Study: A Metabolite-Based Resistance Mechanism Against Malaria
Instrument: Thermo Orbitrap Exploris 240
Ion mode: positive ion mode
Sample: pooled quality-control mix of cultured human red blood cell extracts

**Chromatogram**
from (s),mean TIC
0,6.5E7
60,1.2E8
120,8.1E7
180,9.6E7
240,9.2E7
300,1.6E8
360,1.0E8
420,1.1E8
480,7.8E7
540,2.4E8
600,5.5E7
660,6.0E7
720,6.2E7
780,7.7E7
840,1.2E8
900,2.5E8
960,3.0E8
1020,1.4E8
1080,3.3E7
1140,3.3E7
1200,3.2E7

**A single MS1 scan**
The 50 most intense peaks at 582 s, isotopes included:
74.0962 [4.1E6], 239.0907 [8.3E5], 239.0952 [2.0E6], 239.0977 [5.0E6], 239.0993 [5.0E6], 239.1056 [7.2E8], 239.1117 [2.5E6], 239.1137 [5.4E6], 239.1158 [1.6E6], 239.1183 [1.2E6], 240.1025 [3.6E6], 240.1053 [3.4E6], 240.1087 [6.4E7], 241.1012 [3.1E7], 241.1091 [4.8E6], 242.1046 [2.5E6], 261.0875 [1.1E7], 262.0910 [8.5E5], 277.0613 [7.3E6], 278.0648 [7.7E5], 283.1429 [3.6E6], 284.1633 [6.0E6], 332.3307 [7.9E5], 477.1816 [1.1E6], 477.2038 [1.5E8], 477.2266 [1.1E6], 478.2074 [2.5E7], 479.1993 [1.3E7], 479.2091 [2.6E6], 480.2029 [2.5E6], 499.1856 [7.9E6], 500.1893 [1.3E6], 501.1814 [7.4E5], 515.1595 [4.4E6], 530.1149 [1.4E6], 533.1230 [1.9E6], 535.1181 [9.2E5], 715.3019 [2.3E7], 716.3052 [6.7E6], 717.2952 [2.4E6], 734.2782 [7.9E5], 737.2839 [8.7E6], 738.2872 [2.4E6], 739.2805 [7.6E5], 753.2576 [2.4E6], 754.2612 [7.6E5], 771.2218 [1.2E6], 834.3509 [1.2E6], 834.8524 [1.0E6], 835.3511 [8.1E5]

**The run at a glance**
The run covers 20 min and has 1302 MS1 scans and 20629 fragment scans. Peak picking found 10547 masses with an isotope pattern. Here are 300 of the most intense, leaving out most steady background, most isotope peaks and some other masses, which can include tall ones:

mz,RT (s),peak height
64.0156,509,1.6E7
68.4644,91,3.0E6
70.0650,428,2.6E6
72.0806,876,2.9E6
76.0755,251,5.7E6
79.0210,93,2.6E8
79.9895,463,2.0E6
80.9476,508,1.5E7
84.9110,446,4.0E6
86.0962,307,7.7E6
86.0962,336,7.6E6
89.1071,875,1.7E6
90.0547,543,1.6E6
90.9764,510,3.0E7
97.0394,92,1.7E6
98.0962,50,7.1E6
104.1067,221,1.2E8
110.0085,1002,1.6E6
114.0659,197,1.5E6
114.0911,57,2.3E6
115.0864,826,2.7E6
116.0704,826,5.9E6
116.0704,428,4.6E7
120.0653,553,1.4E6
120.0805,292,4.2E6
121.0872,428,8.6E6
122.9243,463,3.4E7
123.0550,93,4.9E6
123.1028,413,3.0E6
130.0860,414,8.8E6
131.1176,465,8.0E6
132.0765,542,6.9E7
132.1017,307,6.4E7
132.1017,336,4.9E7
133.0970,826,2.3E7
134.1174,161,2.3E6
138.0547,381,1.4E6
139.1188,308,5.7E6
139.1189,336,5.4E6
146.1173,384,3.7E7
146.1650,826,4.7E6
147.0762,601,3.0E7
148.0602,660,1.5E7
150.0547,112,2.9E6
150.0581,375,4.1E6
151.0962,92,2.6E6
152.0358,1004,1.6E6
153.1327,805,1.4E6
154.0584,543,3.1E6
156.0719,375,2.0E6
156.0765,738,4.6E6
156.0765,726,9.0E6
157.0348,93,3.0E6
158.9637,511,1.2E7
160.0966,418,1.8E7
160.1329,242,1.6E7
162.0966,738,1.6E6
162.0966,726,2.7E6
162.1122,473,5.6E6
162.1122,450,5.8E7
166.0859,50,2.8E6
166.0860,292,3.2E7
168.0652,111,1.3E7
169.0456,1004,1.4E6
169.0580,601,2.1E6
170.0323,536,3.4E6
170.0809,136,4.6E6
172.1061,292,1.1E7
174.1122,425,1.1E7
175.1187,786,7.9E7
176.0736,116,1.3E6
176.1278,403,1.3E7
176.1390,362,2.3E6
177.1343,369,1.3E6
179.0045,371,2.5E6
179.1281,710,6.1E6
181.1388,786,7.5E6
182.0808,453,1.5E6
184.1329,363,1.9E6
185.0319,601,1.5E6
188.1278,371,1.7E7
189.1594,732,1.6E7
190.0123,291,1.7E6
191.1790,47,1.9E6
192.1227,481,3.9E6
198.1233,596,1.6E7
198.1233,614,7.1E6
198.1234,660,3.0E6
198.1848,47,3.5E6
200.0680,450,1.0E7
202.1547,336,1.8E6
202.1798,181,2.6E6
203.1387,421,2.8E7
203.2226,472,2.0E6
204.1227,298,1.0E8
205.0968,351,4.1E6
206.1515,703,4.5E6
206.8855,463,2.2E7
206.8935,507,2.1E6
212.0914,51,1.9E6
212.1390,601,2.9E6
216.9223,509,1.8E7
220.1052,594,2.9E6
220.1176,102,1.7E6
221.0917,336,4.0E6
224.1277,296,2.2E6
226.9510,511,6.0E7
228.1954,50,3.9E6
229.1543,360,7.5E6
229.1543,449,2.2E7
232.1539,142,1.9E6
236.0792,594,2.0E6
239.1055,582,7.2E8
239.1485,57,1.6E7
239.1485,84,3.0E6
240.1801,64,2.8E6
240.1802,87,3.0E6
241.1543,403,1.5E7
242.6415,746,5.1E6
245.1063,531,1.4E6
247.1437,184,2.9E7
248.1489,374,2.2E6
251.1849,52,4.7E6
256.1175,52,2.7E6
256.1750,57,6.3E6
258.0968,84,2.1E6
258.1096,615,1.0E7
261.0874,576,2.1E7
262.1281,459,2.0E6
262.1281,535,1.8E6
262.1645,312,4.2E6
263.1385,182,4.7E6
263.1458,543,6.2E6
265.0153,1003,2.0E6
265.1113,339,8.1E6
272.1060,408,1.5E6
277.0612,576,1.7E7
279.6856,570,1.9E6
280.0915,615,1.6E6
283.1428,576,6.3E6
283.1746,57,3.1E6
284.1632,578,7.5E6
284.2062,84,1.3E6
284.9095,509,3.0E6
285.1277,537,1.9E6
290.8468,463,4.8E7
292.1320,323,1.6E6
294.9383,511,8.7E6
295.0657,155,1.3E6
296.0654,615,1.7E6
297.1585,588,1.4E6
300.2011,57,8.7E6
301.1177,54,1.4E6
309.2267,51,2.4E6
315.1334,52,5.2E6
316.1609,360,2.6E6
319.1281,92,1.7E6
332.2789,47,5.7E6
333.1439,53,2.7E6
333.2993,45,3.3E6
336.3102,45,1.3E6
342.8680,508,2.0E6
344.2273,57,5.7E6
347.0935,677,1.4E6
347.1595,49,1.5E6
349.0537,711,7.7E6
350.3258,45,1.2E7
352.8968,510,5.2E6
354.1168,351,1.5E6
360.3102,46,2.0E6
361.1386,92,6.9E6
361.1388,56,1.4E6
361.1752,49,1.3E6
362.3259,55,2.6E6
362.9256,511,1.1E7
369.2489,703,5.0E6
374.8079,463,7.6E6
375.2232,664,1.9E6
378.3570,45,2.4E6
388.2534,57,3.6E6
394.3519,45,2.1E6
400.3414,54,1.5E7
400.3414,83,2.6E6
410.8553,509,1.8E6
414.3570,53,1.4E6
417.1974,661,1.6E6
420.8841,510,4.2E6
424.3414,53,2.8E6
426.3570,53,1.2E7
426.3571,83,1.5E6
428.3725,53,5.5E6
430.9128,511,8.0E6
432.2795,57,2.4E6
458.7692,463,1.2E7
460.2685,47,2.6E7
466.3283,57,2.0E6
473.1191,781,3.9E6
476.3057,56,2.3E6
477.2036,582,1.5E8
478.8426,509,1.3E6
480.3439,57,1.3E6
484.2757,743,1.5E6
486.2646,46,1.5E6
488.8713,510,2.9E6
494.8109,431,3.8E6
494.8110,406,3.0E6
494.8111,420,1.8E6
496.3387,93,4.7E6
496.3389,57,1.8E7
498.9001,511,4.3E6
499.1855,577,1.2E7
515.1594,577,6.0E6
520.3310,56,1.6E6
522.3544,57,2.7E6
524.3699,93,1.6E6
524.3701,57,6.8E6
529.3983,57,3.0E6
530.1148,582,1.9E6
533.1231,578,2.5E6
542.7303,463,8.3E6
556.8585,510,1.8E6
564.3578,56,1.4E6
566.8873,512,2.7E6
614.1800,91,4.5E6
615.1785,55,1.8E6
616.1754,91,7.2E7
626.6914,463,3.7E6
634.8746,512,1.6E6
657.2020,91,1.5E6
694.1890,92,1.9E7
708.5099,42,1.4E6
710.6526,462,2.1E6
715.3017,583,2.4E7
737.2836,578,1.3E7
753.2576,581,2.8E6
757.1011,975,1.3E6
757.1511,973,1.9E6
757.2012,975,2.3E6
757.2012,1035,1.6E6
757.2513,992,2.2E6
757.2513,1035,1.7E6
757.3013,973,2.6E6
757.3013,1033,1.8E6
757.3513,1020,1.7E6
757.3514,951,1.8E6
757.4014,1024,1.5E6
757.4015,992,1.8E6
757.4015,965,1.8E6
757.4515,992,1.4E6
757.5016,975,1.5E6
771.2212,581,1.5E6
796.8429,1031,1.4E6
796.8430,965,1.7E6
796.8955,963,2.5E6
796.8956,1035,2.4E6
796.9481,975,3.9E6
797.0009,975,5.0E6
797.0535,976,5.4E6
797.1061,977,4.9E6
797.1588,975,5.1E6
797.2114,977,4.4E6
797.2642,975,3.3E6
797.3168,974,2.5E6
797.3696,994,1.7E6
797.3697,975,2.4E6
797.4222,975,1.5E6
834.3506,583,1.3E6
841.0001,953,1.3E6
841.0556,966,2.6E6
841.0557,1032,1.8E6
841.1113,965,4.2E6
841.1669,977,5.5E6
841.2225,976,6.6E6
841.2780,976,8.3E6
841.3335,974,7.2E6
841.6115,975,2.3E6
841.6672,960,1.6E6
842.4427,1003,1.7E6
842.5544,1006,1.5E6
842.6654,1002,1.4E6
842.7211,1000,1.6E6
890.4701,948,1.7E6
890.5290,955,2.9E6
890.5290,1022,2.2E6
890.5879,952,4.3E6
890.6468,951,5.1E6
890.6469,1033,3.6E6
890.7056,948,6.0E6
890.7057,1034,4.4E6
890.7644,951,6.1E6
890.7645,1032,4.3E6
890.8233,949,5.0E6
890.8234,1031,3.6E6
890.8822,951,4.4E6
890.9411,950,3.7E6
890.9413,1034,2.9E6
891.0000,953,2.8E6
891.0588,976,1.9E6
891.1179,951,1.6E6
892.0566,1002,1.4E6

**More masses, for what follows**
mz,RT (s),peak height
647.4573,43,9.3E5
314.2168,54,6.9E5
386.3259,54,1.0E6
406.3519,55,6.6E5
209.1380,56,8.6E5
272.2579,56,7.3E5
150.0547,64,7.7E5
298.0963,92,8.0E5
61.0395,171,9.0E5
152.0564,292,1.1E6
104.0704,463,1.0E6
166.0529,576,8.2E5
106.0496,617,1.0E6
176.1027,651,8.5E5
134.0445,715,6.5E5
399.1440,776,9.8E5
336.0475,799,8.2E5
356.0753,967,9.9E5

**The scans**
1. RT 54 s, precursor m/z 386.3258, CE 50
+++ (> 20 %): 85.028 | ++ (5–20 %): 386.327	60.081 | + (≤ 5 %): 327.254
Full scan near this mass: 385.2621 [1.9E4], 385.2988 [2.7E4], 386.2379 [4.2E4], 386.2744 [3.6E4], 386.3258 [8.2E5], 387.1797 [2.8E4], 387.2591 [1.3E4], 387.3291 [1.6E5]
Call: Lipid: CAR 15:0 (C22H43NO4, [M+H]+).
Annotated peaks: m/z 60.081 C3H10N+; m/z 85.028 C4H5O2+; m/z 386.327 C22H44NO4+ precursor

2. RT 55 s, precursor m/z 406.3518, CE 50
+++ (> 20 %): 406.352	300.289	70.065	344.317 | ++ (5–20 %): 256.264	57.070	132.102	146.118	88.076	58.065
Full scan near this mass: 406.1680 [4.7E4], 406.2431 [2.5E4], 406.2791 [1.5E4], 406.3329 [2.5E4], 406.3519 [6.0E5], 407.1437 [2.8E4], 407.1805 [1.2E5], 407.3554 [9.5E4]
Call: [M+H]+ of C22H47NO5; a weak lead is CCCCCCCCCCCCN(CCOCCO)CCOCCOCCO or something close to it.
Annotated peaks: m/z 57.070 C4H9+; m/z 58.065 C3H8N+; m/z 70.065 C4H8N+; m/z 88.076 C4H10NO+; m/z 132.102 C6H14NO2+; m/z 146.118 C7H16NO2+; m/z 256.264 C16H34NO+; m/z 300.289 C18H38NO2+; m/z 406.352 C22H48NO5+ precursor

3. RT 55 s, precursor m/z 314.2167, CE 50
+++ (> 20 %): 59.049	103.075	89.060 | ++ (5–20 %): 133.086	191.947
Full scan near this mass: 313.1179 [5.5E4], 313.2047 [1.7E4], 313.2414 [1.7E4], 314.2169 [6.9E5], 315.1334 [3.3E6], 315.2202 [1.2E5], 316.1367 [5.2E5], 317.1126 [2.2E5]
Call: Likely hexaethylene glycol monomethyl ether, COCCOCCOCCOCCOCCOCCO (C13H28O7, [M+NH4]+).
Annotated peaks: m/z 59.049 C3H7O+; m/z 89.060 C4H9O2+; m/z 103.075 C5H11O2+; m/z 133.086 C6H13O3+
Possible structures for C13H28O7 [M+NH4]+ (probability): hexaethylene glycol monomethyl ether, COCCOCCOCCOCCOCCOCCO, p=0.72; other, p=0.28

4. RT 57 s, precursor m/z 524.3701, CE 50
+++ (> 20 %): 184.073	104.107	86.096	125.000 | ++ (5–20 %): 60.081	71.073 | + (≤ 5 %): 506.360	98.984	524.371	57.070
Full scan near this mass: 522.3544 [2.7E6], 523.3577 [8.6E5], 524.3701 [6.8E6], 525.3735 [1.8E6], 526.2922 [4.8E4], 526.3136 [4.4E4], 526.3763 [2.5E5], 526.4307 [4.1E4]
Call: Lipid: LPC 18:0 (C26H54NO7P, [M+H]+).
Annotated peaks: m/z 60.081 C3H10N+; m/z 86.096 C5H12N+; m/z 104.107 C5H14NO+; m/z 125.000 C2H6O4P+; m/z 184.073 C5H15NO4P+; m/z 506.360 C26H53NO6P+; m/z 524.371 C26H55NO7P+ precursor

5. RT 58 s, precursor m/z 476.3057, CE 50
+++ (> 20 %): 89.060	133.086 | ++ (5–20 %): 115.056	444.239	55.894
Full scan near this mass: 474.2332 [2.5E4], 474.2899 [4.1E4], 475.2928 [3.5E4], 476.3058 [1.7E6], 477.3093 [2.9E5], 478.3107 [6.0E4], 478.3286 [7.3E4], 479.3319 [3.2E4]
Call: C20H42O11, seen as [M+NH4]+; assigned to decaethylene glycol, OCCOCCOCCOCCOCCOCCOCCOCCOCCOCCO.
Annotated peaks: m/z 89.060 C4H9O2+; m/z 133.086 C6H13O3+
Possible structures for C20H42O11 [M+NH4]+ (probability): decaethylene glycol, OCCOCCOCCOCCOCCOCCOCCOCCOCCOCCO, p=0.90; other, p=0.10

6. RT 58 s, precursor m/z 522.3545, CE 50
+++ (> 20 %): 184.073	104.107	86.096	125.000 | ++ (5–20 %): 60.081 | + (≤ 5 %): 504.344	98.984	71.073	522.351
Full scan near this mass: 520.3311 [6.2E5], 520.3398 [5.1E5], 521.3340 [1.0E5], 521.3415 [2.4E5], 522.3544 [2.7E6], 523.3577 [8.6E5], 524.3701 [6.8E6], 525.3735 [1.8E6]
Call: Lipid: LPC 18:1 (C26H52NO7P, [M+H]+).
Annotated peaks: m/z 60.081 C3H10N+; m/z 86.096 C5H12N+; m/z 104.107 C5H14NO+; m/z 125.000 C2H6O4P+; m/z 184.073 C5H15NO4P+; m/z 522.351 C26H53NO7P+ precursor

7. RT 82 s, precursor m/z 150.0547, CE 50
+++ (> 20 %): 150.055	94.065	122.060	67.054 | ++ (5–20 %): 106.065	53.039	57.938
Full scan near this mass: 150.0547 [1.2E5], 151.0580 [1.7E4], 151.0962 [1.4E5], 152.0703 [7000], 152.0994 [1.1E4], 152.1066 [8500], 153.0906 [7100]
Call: [M+H-H2O]+, C8H9NO3, Cc1ncc(CO)c(C=O)c1O, Pyridoxal [level 2].
Annotated peaks: m/z 53.039 C4H5+; m/z 67.054 C5H7+; m/z 94.065 C6H8N+; m/z 106.065 C7H8N+; m/z 122.060 C7H8NO+; m/z 150.055 C8H8NO2+ precursor

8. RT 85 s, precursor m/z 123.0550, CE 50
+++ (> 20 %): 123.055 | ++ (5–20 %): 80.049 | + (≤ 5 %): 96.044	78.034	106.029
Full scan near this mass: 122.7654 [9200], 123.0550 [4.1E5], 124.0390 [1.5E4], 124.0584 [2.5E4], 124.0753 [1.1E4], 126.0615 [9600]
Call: [M+H]+ of C6H6N2O; probably Nicotinamide, NC(=O)c1cccnc1 or a near isomer. Likely class: Pyridines and derivatives.
Annotated peaks: m/z 78.034 C5H4N+; m/z 80.049 C5H6N+; m/z 96.044 C5H6NO+; m/z 106.029 C6H4NO+; m/z 123.055 C6H7N2O+ precursor
Possible structures for C6H6N2O [M+H]+ (probability): Nicotinamide, NC(=O)c1cccnc1, p=0.45; other, p=0.55

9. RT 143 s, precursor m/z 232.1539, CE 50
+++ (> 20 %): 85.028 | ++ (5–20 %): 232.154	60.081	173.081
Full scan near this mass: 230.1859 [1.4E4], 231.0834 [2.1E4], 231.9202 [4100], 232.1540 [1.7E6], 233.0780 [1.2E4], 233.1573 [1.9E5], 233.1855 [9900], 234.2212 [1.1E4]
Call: CAR 4:0, C11H21NO4, [M+H]+; acylcarnitine by its class-specific fragments.
Annotated peaks: m/z 60.081 C3H10N+; m/z 85.028 C4H5O2+; m/z 173.081 C8H13O4+; m/z 232.154 C11H22NO4+ precursor

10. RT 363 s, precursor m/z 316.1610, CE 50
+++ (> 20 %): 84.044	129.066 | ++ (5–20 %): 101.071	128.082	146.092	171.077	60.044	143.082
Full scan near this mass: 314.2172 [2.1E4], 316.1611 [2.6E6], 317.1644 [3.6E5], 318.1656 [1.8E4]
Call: [M+H]+ of C12H21N5O5; probably N2-Acetyl-glutaminyl-glutamamide, CC(=O)NC(CCC(N)=O)C(=O)NC(CCC(N)=O)C(N)=O or a near isomer.
Annotated peaks: m/z 60.044 C2H6NO+; m/z 84.044 C4H6NO+; m/z 101.071 C4H9N2O+; m/z 128.082 C5H10N3O+; m/z 129.066 C5H9N2O2+; m/z 143.082 C6H11N2O2+; m/z 146.092 C5H12N3O2+; m/z 171.077 C7H11N2O3+

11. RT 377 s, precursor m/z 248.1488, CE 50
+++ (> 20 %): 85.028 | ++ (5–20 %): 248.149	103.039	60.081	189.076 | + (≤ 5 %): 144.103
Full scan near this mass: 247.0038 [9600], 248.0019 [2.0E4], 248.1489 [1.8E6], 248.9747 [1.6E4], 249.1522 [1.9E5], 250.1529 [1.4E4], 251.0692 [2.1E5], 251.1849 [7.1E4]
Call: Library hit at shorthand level: CAR 4:0;O | C11H21NO5 | [M+H]+.
Annotated peaks: m/z 60.081 C3H10N+; m/z 85.028 C4H5O2+; m/z 103.039 C4H7O3+; m/z 144.103 C7H14NO2+; m/z 189.076 C8H13O5+; m/z 248.149 C11H22NO5+ precursor

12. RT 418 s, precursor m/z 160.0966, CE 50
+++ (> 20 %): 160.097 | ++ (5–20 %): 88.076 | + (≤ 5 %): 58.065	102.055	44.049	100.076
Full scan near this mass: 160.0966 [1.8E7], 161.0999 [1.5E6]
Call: Likely Betonicine, C[N+]1(C)CC(O)CC1C(=O)[O-] (C7H13NO3, [M+H]+).
Annotated peaks: m/z 44.049 C2H6N+; m/z 58.065 C3H8N+ dimethyliminium; m/z 88.076 C4H10NO+; m/z 102.055 C4H8NO2+; m/z 160.097 C7H14NO3+ precursor
Possible structures (probability): Betonicine, C[N+]1(C)CC(O)CC1C(=O)[O-] as [M+H]+, p=0.86; 4-methyl-1,4-oxazepane-6-carboxylic acid, CN1CCOCC(C(=O)O)C1 as [M+H]+, p=0.05; 4-hydroxy-1,1-dimethyl-3-pyrrolidin-1-iumcarboxylic acid, C[N+]1(C)CC(O)C(C(=O)O)C1 as [M]+, p=0.04; other, p=0.05

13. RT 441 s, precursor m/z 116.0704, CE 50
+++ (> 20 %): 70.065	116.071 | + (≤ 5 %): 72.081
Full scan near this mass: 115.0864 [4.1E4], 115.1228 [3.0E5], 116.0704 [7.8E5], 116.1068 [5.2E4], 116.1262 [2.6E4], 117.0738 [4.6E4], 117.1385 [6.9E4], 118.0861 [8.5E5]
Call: C5H9NO2, seen as [M+H]+; assigned to Proline, O=C(O)C1CCCN1.
Annotated peaks: m/z 70.065 C4H8N+ pyrrolinium (proline/pyrrolidine immonium); m/z 116.071 C5H10NO2+ precursor
Possible structures for C5H9NO2 [M+H]+ (probability): Proline, O=C(O)C1CCCN1, p=0.96; other, p=0.04

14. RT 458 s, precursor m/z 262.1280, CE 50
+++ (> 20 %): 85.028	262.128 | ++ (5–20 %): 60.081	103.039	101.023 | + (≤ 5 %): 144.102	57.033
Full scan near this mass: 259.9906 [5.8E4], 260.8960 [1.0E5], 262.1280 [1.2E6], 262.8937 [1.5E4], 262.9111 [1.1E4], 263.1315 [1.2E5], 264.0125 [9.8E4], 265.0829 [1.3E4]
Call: Lipid CAR 4:1;O2 (C11H19NO6, [M+H]+), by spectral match.
Annotated peaks: m/z 57.033 C3H5O+; m/z 60.081 C3H10N+; m/z 85.028 C4H5O2+; m/z 101.023 C4H5O3+; m/z 103.039 C4H7O3+; m/z 144.102 C7H14NO2+; m/z 262.128 C11H20NO6+ precursor

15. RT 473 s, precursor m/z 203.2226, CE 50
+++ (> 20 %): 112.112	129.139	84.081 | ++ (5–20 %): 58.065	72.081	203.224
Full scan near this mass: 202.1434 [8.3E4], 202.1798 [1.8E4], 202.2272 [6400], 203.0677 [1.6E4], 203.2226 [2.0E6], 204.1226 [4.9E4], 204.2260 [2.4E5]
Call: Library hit: Spermine; C10H26N4; [M+H]+; NCCCNCCCCNCCCN.
Annotated peaks: m/z 58.065 C3H8N+; m/z 72.081 C4H10N+; m/z 84.081 C5H10N+; m/z 129.139 C7H17N2+; m/z 203.224 C10H27N4+ precursor

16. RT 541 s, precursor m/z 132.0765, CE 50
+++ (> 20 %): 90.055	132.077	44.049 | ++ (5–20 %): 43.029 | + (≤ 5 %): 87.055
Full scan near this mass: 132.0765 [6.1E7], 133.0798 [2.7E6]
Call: Neutral formula C4H9N3O2 ([M+H]+); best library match Creatine, SMILES CN(CC(=O)O)C(=N)N.
Annotated peaks: m/z 44.049 C2H6N+; m/z 87.055 C3H7N2O+; m/z 90.055 C3H8NO2+; m/z 132.077 C4H10N3O2+ precursor

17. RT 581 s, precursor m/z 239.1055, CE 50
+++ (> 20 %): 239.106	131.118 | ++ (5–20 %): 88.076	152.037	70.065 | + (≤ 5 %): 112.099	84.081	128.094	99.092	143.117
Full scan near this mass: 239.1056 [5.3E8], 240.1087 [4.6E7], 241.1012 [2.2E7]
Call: Putatively 4-(2-Hydroxyethyl)-1-piperazineethanesulfonic acid (C8H18N2O4S, [M+H]+): O=S(=O)([O-])CCN1CC[NH+](CCO)CC1.
Annotated peaks: m/z 70.065 C4H8N+; m/z 84.081 C5H10N+; m/z 88.076 C4H10NO+; m/z 99.092 C5H11N2+; m/z 131.118 C6H15N2O+; m/z 143.117 C7H15N2O+; m/z 152.037 C4H10NO3S+; m/z 239.106 C8H19N2O4S+ precursor

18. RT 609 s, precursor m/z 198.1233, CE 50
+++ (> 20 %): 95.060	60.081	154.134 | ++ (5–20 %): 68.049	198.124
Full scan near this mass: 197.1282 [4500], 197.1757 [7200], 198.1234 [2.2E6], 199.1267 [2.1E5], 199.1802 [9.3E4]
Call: Likely Hercynine, C[N+](C)(C)C(Cc1cnc[nH]1)C(=O)[O-] (C9H15N3O2, [M+H]+).
Annotated peaks: m/z 60.081 C3H10N+ protonated trimethylamine; m/z 68.049 C4H6N+; m/z 95.060 C5H7N2+; m/z 154.134 C8H16N3+; m/z 198.124 C9H16N3O2+ precursor
Possible structures for C9H15N3O2 [M+H]+ (probability): Hercynine, C[N+](C)(C)C(Cc1cnc[nH]1)C(=O)[O-], p=0.71; other, p=0.29

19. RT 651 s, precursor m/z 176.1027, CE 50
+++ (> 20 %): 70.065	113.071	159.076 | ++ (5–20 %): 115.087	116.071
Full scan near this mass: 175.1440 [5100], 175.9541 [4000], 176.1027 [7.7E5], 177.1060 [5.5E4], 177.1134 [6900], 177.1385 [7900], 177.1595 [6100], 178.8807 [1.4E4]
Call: Putatively Citrulline (C6H13N3O3, [M+H]+): NC(=O)NCCCC(N)C(=O)O.
Annotated peaks: m/z 70.065 C4H8N+; m/z 113.071 C5H9N2O+; m/z 115.087 C5H11N2O+; m/z 116.071 C5H10NO2+; m/z 159.076 C6H11N2O3+

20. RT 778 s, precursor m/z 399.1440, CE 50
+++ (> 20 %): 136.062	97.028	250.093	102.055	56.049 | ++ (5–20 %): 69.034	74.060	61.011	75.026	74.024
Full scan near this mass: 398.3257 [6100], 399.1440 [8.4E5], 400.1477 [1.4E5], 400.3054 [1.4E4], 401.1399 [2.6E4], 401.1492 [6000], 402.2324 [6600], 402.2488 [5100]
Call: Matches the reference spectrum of S-adenosyl-L-methionine. Formula C15H22N6O5S, ion [M+H]+, structure C[S+](CCC(N)C(=O)[O-])CC1OC(n2cnc3c(N)ncnc32)C(O)C1O.
Annotated peaks: m/z 56.049 C3H6N+; m/z 61.011 C2H5S+; m/z 69.034 C4H5O+; m/z 74.024 C2H4NO2+; m/z 74.060 C3H8NO+; m/z 75.026 C3H7S+; m/z 97.028 C5H5O2+; m/z 102.055 C4H8NO2+; m/z 136.062 C5H6N5+ protonated adenine; m/z 250.093 C10H12N5O3+

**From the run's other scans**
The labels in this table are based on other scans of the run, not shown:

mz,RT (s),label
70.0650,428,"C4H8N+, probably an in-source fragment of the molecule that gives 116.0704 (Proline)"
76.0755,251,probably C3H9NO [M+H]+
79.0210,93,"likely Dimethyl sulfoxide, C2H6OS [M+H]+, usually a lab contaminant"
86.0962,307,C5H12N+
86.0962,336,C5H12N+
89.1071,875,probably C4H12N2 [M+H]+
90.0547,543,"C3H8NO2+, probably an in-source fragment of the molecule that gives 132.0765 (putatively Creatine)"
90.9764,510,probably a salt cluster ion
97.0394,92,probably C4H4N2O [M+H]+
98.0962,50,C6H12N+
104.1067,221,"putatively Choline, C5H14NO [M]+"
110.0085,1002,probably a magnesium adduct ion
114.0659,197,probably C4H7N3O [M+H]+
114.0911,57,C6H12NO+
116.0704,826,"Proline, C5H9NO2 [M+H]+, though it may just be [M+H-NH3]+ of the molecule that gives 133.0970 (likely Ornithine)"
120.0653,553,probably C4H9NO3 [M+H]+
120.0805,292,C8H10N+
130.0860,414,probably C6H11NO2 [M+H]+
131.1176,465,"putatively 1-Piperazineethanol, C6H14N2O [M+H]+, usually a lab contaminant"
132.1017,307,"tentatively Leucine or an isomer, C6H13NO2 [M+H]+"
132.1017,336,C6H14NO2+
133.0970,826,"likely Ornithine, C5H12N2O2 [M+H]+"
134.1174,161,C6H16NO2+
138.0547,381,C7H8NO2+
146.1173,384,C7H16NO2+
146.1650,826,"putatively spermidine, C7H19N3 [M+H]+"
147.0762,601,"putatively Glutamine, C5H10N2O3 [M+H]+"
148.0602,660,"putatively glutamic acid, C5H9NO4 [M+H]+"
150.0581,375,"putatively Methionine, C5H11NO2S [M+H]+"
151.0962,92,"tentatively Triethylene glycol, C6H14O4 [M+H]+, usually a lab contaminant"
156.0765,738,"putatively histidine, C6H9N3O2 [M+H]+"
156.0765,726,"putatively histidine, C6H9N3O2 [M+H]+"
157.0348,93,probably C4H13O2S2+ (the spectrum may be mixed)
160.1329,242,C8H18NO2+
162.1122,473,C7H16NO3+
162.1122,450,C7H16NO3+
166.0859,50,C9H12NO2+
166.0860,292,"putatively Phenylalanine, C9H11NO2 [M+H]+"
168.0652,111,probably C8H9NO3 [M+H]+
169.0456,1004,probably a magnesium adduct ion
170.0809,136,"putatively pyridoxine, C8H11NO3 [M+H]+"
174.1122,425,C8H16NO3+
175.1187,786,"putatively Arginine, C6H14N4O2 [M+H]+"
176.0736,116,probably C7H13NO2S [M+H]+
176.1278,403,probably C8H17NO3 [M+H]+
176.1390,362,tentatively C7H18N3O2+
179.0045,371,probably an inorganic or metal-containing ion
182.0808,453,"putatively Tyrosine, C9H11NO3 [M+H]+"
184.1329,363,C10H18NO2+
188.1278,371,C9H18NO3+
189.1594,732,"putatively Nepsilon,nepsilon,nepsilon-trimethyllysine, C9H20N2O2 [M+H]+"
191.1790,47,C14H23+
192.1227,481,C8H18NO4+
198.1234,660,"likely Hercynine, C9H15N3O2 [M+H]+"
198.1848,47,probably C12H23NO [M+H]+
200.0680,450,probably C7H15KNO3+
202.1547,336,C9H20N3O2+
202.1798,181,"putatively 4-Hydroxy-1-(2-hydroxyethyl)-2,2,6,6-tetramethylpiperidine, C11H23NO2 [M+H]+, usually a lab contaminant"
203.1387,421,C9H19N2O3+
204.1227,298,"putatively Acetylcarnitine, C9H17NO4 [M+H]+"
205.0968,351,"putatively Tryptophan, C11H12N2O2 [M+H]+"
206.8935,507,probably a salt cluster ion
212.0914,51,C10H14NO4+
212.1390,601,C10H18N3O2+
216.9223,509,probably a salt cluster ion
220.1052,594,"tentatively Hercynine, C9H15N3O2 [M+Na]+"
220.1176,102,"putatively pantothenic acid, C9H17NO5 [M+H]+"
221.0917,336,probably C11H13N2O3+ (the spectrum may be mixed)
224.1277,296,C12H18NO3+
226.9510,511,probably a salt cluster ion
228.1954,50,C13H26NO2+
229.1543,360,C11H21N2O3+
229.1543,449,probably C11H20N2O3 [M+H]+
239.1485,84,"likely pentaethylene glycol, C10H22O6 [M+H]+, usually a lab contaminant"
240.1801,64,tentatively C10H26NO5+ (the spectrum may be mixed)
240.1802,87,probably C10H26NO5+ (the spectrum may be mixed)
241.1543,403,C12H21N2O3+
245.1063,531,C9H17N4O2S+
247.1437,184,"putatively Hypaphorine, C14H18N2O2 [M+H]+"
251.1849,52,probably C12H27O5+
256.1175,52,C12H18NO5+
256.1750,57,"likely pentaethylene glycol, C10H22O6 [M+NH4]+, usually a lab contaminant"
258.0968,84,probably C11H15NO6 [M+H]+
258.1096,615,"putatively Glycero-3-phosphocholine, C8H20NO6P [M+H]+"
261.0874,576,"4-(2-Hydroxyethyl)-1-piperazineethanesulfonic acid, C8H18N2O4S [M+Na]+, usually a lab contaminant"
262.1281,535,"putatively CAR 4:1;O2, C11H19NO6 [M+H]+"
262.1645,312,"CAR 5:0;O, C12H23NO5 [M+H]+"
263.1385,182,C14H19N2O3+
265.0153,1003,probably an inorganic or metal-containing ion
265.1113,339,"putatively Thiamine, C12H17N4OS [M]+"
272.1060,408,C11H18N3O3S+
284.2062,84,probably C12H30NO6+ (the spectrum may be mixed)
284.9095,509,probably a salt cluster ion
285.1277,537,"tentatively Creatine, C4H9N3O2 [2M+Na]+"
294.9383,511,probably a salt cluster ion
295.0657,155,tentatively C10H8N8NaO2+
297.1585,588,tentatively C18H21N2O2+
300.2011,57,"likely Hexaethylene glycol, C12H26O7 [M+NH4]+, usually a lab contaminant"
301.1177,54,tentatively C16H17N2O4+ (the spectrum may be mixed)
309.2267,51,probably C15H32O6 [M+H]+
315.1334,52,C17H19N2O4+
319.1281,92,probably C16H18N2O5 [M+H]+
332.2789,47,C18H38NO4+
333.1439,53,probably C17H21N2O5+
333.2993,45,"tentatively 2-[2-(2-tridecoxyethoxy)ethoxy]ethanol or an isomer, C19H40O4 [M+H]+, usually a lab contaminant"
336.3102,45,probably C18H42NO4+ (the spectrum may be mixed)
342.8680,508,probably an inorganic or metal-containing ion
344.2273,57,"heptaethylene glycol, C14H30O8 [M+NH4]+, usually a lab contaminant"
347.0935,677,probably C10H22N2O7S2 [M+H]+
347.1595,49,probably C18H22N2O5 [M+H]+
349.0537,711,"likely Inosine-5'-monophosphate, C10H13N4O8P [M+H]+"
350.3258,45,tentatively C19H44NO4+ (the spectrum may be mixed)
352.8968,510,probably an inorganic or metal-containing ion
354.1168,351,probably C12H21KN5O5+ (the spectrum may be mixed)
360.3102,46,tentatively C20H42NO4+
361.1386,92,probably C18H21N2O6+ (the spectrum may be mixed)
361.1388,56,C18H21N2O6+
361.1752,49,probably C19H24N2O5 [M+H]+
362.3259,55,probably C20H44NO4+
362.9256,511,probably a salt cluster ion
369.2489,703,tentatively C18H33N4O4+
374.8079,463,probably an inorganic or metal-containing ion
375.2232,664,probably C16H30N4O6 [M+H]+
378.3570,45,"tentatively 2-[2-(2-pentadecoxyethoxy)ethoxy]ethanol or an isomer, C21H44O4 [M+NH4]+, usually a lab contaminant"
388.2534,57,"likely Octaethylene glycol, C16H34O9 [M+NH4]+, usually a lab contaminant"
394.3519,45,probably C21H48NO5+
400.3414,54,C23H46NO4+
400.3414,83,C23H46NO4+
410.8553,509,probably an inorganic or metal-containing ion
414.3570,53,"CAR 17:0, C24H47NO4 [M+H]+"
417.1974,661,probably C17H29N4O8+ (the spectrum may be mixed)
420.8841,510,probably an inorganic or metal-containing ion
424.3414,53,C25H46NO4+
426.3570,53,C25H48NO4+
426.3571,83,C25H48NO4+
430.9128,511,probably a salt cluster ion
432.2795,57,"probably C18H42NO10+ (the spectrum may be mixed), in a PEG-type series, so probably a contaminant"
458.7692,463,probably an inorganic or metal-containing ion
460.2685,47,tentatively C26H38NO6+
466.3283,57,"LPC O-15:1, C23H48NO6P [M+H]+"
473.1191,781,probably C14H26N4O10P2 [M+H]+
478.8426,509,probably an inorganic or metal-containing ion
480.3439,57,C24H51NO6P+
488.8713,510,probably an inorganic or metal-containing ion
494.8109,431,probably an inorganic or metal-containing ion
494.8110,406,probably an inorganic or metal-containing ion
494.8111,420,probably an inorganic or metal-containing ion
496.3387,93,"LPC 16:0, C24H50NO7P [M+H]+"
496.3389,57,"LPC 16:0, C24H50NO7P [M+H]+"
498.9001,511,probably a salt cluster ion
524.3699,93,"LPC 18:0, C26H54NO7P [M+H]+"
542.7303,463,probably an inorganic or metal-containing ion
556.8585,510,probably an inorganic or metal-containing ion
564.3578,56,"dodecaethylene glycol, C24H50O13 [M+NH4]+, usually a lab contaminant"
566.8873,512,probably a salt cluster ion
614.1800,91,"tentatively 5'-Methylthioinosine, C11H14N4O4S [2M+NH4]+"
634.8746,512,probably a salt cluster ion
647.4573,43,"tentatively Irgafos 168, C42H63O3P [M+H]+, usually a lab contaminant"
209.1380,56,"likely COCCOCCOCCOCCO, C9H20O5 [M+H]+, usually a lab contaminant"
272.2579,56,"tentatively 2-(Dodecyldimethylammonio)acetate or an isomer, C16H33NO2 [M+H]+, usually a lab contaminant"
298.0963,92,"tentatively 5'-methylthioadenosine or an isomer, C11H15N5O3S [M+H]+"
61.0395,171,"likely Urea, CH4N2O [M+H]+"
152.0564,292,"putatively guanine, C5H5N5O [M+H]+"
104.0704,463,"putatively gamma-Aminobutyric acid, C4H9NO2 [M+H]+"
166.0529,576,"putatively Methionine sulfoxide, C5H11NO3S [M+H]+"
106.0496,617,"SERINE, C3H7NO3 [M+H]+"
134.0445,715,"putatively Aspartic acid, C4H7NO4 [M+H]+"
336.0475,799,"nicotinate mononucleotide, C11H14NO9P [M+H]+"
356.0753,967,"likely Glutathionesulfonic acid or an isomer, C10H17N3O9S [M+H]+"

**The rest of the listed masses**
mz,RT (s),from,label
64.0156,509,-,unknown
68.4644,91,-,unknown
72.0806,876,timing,probably [M+H-NH3]+ of the molecule that gives 89.1071 (C4H12N2)
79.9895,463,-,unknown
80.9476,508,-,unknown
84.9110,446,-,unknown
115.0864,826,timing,probably [M+H-H2O]+ of the molecule that gives 133.0970 (likely Ornithine)
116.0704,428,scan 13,"Proline, C5H9NO2 [M+H]+"
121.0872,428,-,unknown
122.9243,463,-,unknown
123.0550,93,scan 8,"likely Nicotinamide or an isomer, C6H6N2O [M+H]+"
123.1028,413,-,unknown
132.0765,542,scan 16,"putatively Creatine, C4H9N3O2 [M+H]+"
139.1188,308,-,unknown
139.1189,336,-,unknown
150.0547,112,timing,probably [M+H-H2O]+ of the molecule that gives 168.0652 (C8H9NO3)
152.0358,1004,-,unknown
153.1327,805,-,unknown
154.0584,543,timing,probably [M+Na]+ of the molecule that gives 132.0765 (putatively Creatine)
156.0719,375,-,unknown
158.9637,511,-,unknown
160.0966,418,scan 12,"likely Betonicine, C7H13NO3 [M+H]+"
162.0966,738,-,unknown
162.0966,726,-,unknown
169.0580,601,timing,probably [M+Na]+ of the molecule that gives 147.0762 (putatively Glutamine)
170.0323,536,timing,probably [M+K]+ of the molecule that gives 285.1277 (tentatively Creatine)
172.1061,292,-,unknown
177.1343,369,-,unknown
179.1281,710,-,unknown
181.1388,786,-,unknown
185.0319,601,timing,probably [M+K]+ of the molecule that gives 147.0762 (putatively Glutamine)
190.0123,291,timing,probably [M+K]+ of the molecule that gives 152.0564 (putatively guanine)
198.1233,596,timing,probably [M+H]+ of the molecule that gives 220.1052 (tentatively Hercynine)
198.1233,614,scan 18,"likely Hercynine, C9H15N3O2 [M+H]+"
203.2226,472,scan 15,"putatively Spermine, C10H26N4 [M+H]+"
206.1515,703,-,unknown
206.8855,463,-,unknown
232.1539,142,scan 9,"CAR 4:0, C11H21NO4 [M+H]+"
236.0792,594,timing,probably [M+K]+ of the molecule that gives 220.1052 (tentatively Hercynine)
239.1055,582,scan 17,"putatively 4-(2-Hydroxyethyl)-1-piperazineethanesulfonic acid, C8H18N2O4S [M+H]+, usually a lab contaminant"
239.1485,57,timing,"probably [M+H]+ of the molecule that gives 256.1750 (likely pentaethylene glycol), usually a lab contaminant"
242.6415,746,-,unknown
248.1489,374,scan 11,"putatively CAR 4:0;O, C11H21NO5 [M+H]+"
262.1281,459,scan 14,"putatively CAR 4:1;O2, C11H19NO6 [M+H]+"
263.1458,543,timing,probably [2M+H]+ of the molecule that gives 132.0765 (putatively Creatine)
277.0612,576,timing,"probably [M+K]+ of the molecule that gives 261.0874 (C8H18N2O4S), usually a lab contaminant"
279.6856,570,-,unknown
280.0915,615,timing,probably [M+Na]+ of the molecule that gives 258.1096 (putatively Glycero-3-phosphocholine)
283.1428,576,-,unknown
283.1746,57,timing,"probably [M+H]+ of the molecule that gives 300.2011 (likely Hexaethylene glycol), usually a lab contaminant"
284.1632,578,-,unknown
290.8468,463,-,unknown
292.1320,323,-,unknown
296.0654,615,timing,probably [M+K]+ of the molecule that gives 258.1096 (putatively Glycero-3-phosphocholine)
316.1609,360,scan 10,"likely N2-Acetyl-glutaminyl-glutamamide or an isomer, C12H21N5O5 [M+H]+"
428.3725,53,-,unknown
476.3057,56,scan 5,"decaethylene glycol, C20H42O11 [M+NH4]+, usually a lab contaminant"
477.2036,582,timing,"probably [2M+H]+ of the molecule that gives 239.1055 (C8H18N2O4S), usually a lab contaminant"
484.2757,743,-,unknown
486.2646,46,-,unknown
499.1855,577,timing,"probably [2M+Na]+ of the molecule that gives 261.0874 (C8H18N2O4S), usually a lab contaminant"
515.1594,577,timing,"probably [2M+K]+ of the molecule that gives 261.0874 (C8H18N2O4S), usually a lab contaminant"
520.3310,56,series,"probably an ethoxylated polymer, in a series 44.026 Da apart in neutral mass"
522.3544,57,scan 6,"LPC 18:1, C26H52NO7P [M+H]+"
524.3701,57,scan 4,"LPC 18:0, C26H54NO7P [M+H]+"
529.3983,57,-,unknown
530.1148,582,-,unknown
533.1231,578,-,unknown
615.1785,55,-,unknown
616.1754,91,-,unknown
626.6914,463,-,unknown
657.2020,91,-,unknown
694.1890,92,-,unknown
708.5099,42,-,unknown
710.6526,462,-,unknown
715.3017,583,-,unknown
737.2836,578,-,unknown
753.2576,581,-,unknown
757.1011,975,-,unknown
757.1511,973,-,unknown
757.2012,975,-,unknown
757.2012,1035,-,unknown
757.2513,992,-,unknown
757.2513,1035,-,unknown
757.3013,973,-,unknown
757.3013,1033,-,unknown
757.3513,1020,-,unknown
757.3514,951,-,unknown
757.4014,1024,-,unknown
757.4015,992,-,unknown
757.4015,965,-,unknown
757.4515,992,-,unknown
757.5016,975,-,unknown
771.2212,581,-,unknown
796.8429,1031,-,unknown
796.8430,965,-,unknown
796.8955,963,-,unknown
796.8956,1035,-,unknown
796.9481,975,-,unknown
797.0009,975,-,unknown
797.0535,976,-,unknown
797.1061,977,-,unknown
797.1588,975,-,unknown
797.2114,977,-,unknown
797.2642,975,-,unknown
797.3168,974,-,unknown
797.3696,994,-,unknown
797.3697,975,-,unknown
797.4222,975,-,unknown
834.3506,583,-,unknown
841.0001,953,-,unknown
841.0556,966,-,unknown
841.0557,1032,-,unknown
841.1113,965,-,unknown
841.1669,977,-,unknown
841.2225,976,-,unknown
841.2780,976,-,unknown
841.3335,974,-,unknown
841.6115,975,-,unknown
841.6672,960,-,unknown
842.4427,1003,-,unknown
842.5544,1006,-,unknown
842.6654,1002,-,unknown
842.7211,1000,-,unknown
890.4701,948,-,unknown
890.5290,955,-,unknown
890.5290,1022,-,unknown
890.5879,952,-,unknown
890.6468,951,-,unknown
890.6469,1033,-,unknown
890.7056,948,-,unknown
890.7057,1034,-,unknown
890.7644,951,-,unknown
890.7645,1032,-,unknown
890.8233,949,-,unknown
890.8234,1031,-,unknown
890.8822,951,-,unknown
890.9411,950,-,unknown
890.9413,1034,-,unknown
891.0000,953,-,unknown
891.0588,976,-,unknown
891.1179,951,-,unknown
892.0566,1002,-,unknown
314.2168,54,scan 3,"likely hexaethylene glycol monomethyl ether, C13H28O7 [M+NH4]+, usually a lab contaminant"
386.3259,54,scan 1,"CAR 15:0, C22H43NO4 [M+H]+"
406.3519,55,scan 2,"tentatively CCCCCCCCCCCCN(CCOCCO)CCOCCOCCO or an isomer, C22H47NO5 [M+H]+, usually a lab contaminant"
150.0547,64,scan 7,"putatively Pyridoxal, C8H9NO3 [M+H-H2O]+"
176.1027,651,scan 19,"putatively Citrulline, C6H13N3O3 [M+H]+"
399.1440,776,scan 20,"putatively S-adenosyl-L-methionine, C15H22N6O5S [M+H]+"

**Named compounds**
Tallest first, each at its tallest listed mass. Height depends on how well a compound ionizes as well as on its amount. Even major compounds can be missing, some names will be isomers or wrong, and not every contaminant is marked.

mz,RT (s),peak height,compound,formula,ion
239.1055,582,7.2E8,"putatively 4-(2-Hydroxyethyl)-1-piperazineethanesulfonic acid, usually a lab contaminant",C8H18N2O4S,[M+H]+
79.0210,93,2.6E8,"likely Dimethyl sulfoxide, usually a lab contaminant",C2H6OS,[M+H]+
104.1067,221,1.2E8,putatively Choline,C5H14NO,[M]+
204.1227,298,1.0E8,putatively Acetylcarnitine,C9H17NO4,[M+H]+
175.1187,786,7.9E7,putatively Arginine,C6H14N4O2,[M+H]+
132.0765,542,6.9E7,putatively Creatine,C4H9N3O2,[M+H]+
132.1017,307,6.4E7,tentatively Leucine or an isomer,C6H13NO2,[M+H]+
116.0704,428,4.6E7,Proline,C5H9NO2,[M+H]+
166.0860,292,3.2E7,putatively Phenylalanine,C9H11NO2,[M+H]+
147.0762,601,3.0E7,putatively Glutamine,C5H10N2O3,[M+H]+
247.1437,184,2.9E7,putatively Hypaphorine,C14H18N2O2,[M+H]+
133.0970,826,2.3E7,likely Ornithine,C5H12N2O2,[M+H]+
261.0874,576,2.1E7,"4-(2-Hydroxyethyl)-1-piperazineethanesulfonic acid, usually a lab contaminant",C8H18N2O4S,[M+Na]+
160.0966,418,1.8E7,likely Betonicine,C7H13NO3,[M+H]+
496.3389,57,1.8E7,LPC 16:0,C24H50NO7P,[M+H]+
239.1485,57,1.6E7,"likely pentaethylene glycol, usually a lab contaminant",C10H22O6,probably [M+H]+
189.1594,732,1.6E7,"putatively Nepsilon,nepsilon,nepsilon-trimethyllysine",C9H20N2O2,[M+H]+
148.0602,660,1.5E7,putatively glutamic acid,C5H9NO4,[M+H]+
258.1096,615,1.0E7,putatively Glycero-3-phosphocholine,C8H20NO6P,[M+H]+
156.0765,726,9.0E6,putatively histidine,C6H9N3O2,[M+H]+
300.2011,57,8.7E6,"likely Hexaethylene glycol, usually a lab contaminant",C12H26O7,[M+NH4]+
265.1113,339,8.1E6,putatively Thiamine,C12H17N4OS,[M]+
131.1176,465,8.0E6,"putatively 1-Piperazineethanol, usually a lab contaminant",C6H14N2O,[M+H]+
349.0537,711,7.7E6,likely Inosine-5'-monophosphate,C10H13N4O8P,[M+H]+
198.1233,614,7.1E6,likely Hercynine,C9H15N3O2,[M+H]+
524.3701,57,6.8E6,LPC 18:0,C26H54NO7P,[M+H]+
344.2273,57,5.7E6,"heptaethylene glycol, usually a lab contaminant",C14H30O8,[M+NH4]+
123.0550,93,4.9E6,likely Nicotinamide or an isomer,C6H6N2O,[M+H]+
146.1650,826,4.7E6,putatively spermidine,C7H19N3,[M+H]+
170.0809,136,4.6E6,putatively pyridoxine,C8H11NO3,[M+H]+
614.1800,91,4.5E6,tentatively 5'-Methylthioinosine,C11H14N4O4S,[2M+NH4]+
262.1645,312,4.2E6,CAR 5:0;O,C12H23NO5,[M+H]+
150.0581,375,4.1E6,putatively Methionine,C5H11NO2S,[M+H]+
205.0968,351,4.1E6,putatively Tryptophan,C11H12N2O2,[M+H]+
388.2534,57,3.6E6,"likely Octaethylene glycol, usually a lab contaminant",C16H34O9,[M+NH4]+
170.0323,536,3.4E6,tentatively Creatine,C4H9N3O2,probably [M+K]+
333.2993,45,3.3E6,"tentatively 2-[2-(2-tridecoxyethoxy)ethoxy]ethanol or an isomer, usually a lab contaminant",C19H40O4,[M+H]+
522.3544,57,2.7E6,LPC 18:1,C26H52NO7P,[M+H]+
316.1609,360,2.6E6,likely N2-Acetyl-glutaminyl-glutamamide or an isomer,C12H21N5O5,[M+H]+
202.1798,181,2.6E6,"putatively 4-Hydroxy-1-(2-hydroxyethyl)-2,2,6,6-tetramethylpiperidine, usually a lab contaminant",C11H23NO2,[M+H]+
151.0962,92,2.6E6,"tentatively Triethylene glycol, usually a lab contaminant",C6H14O4,[M+H]+
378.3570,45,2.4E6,"tentatively 2-[2-(2-pentadecoxyethoxy)ethoxy]ethanol or an isomer, usually a lab contaminant",C21H44O4,[M+NH4]+
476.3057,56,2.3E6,"decaethylene glycol, usually a lab contaminant",C20H42O11,[M+NH4]+
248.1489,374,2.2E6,putatively CAR 4:0;O,C11H21NO5,[M+H]+
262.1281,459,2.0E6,putatively CAR 4:1;O2,C11H19NO6,[M+H]+
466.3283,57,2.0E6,LPC O-15:1,C23H48NO6P,[M+H]+
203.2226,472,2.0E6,putatively Spermine,C10H26N4,[M+H]+
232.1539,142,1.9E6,CAR 4:0,C11H21NO4,[M+H]+
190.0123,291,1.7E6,putatively guanine,C5H5N5O,probably [M+K]+
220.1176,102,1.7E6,putatively pantothenic acid,C9H17NO5,[M+H]+
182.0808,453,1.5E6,putatively Tyrosine,C9H11NO3,[M+H]+
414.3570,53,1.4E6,CAR 17:0,C24H47NO4,[M+H]+
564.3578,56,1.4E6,"dodecaethylene glycol, usually a lab contaminant",C24H50O13,[M+NH4]+
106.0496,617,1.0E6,SERINE,C3H7NO3,[M+H]+
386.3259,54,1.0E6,CAR 15:0,C22H43NO4,[M+H]+
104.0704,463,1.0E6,putatively gamma-Aminobutyric acid,C4H9NO2,[M+H]+
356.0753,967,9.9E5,likely Glutathionesulfonic acid or an isomer,C10H17N3O9S,[M+H]+
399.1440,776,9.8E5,putatively S-adenosyl-L-methionine,C15H22N6O5S,[M+H]+
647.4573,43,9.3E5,"tentatively Irgafos 168, usually a lab contaminant",C42H63O3P,[M+H]+
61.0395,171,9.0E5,likely Urea,CH4N2O,[M+H]+
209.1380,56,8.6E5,"likely COCCOCCOCCOCCO, usually a lab contaminant",C9H20O5,[M+H]+
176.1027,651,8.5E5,putatively Citrulline,C6H13N3O3,[M+H]+
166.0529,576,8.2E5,putatively Methionine sulfoxide,C5H11NO3S,[M+H]+
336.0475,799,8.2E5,nicotinate mononucleotide,C11H14NO9P,[M+H]+
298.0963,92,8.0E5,tentatively 5'-methylthioadenosine or an isomer,C11H15N5O3S,[M+H]+
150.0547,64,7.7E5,putatively Pyridoxal,C8H9NO3,[M+H-H2O]+
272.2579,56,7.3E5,"tentatively 2-(Dodecyldimethylammonio)acetate or an isomer, usually a lab contaminant",C16H33NO2,[M+H]+
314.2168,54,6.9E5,"likely hexaethylene glycol monomethyl ether, usually a lab contaminant",C13H28O7,[M+NH4]+
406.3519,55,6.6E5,"tentatively CCCCCCCCCCCCN(CCOCCO)CCOCCOCCO or an isomer, usually a lab contaminant",C22H47NO5,[M+H]+
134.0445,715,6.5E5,putatively Aspartic acid,C4H7NO4,[M+H]+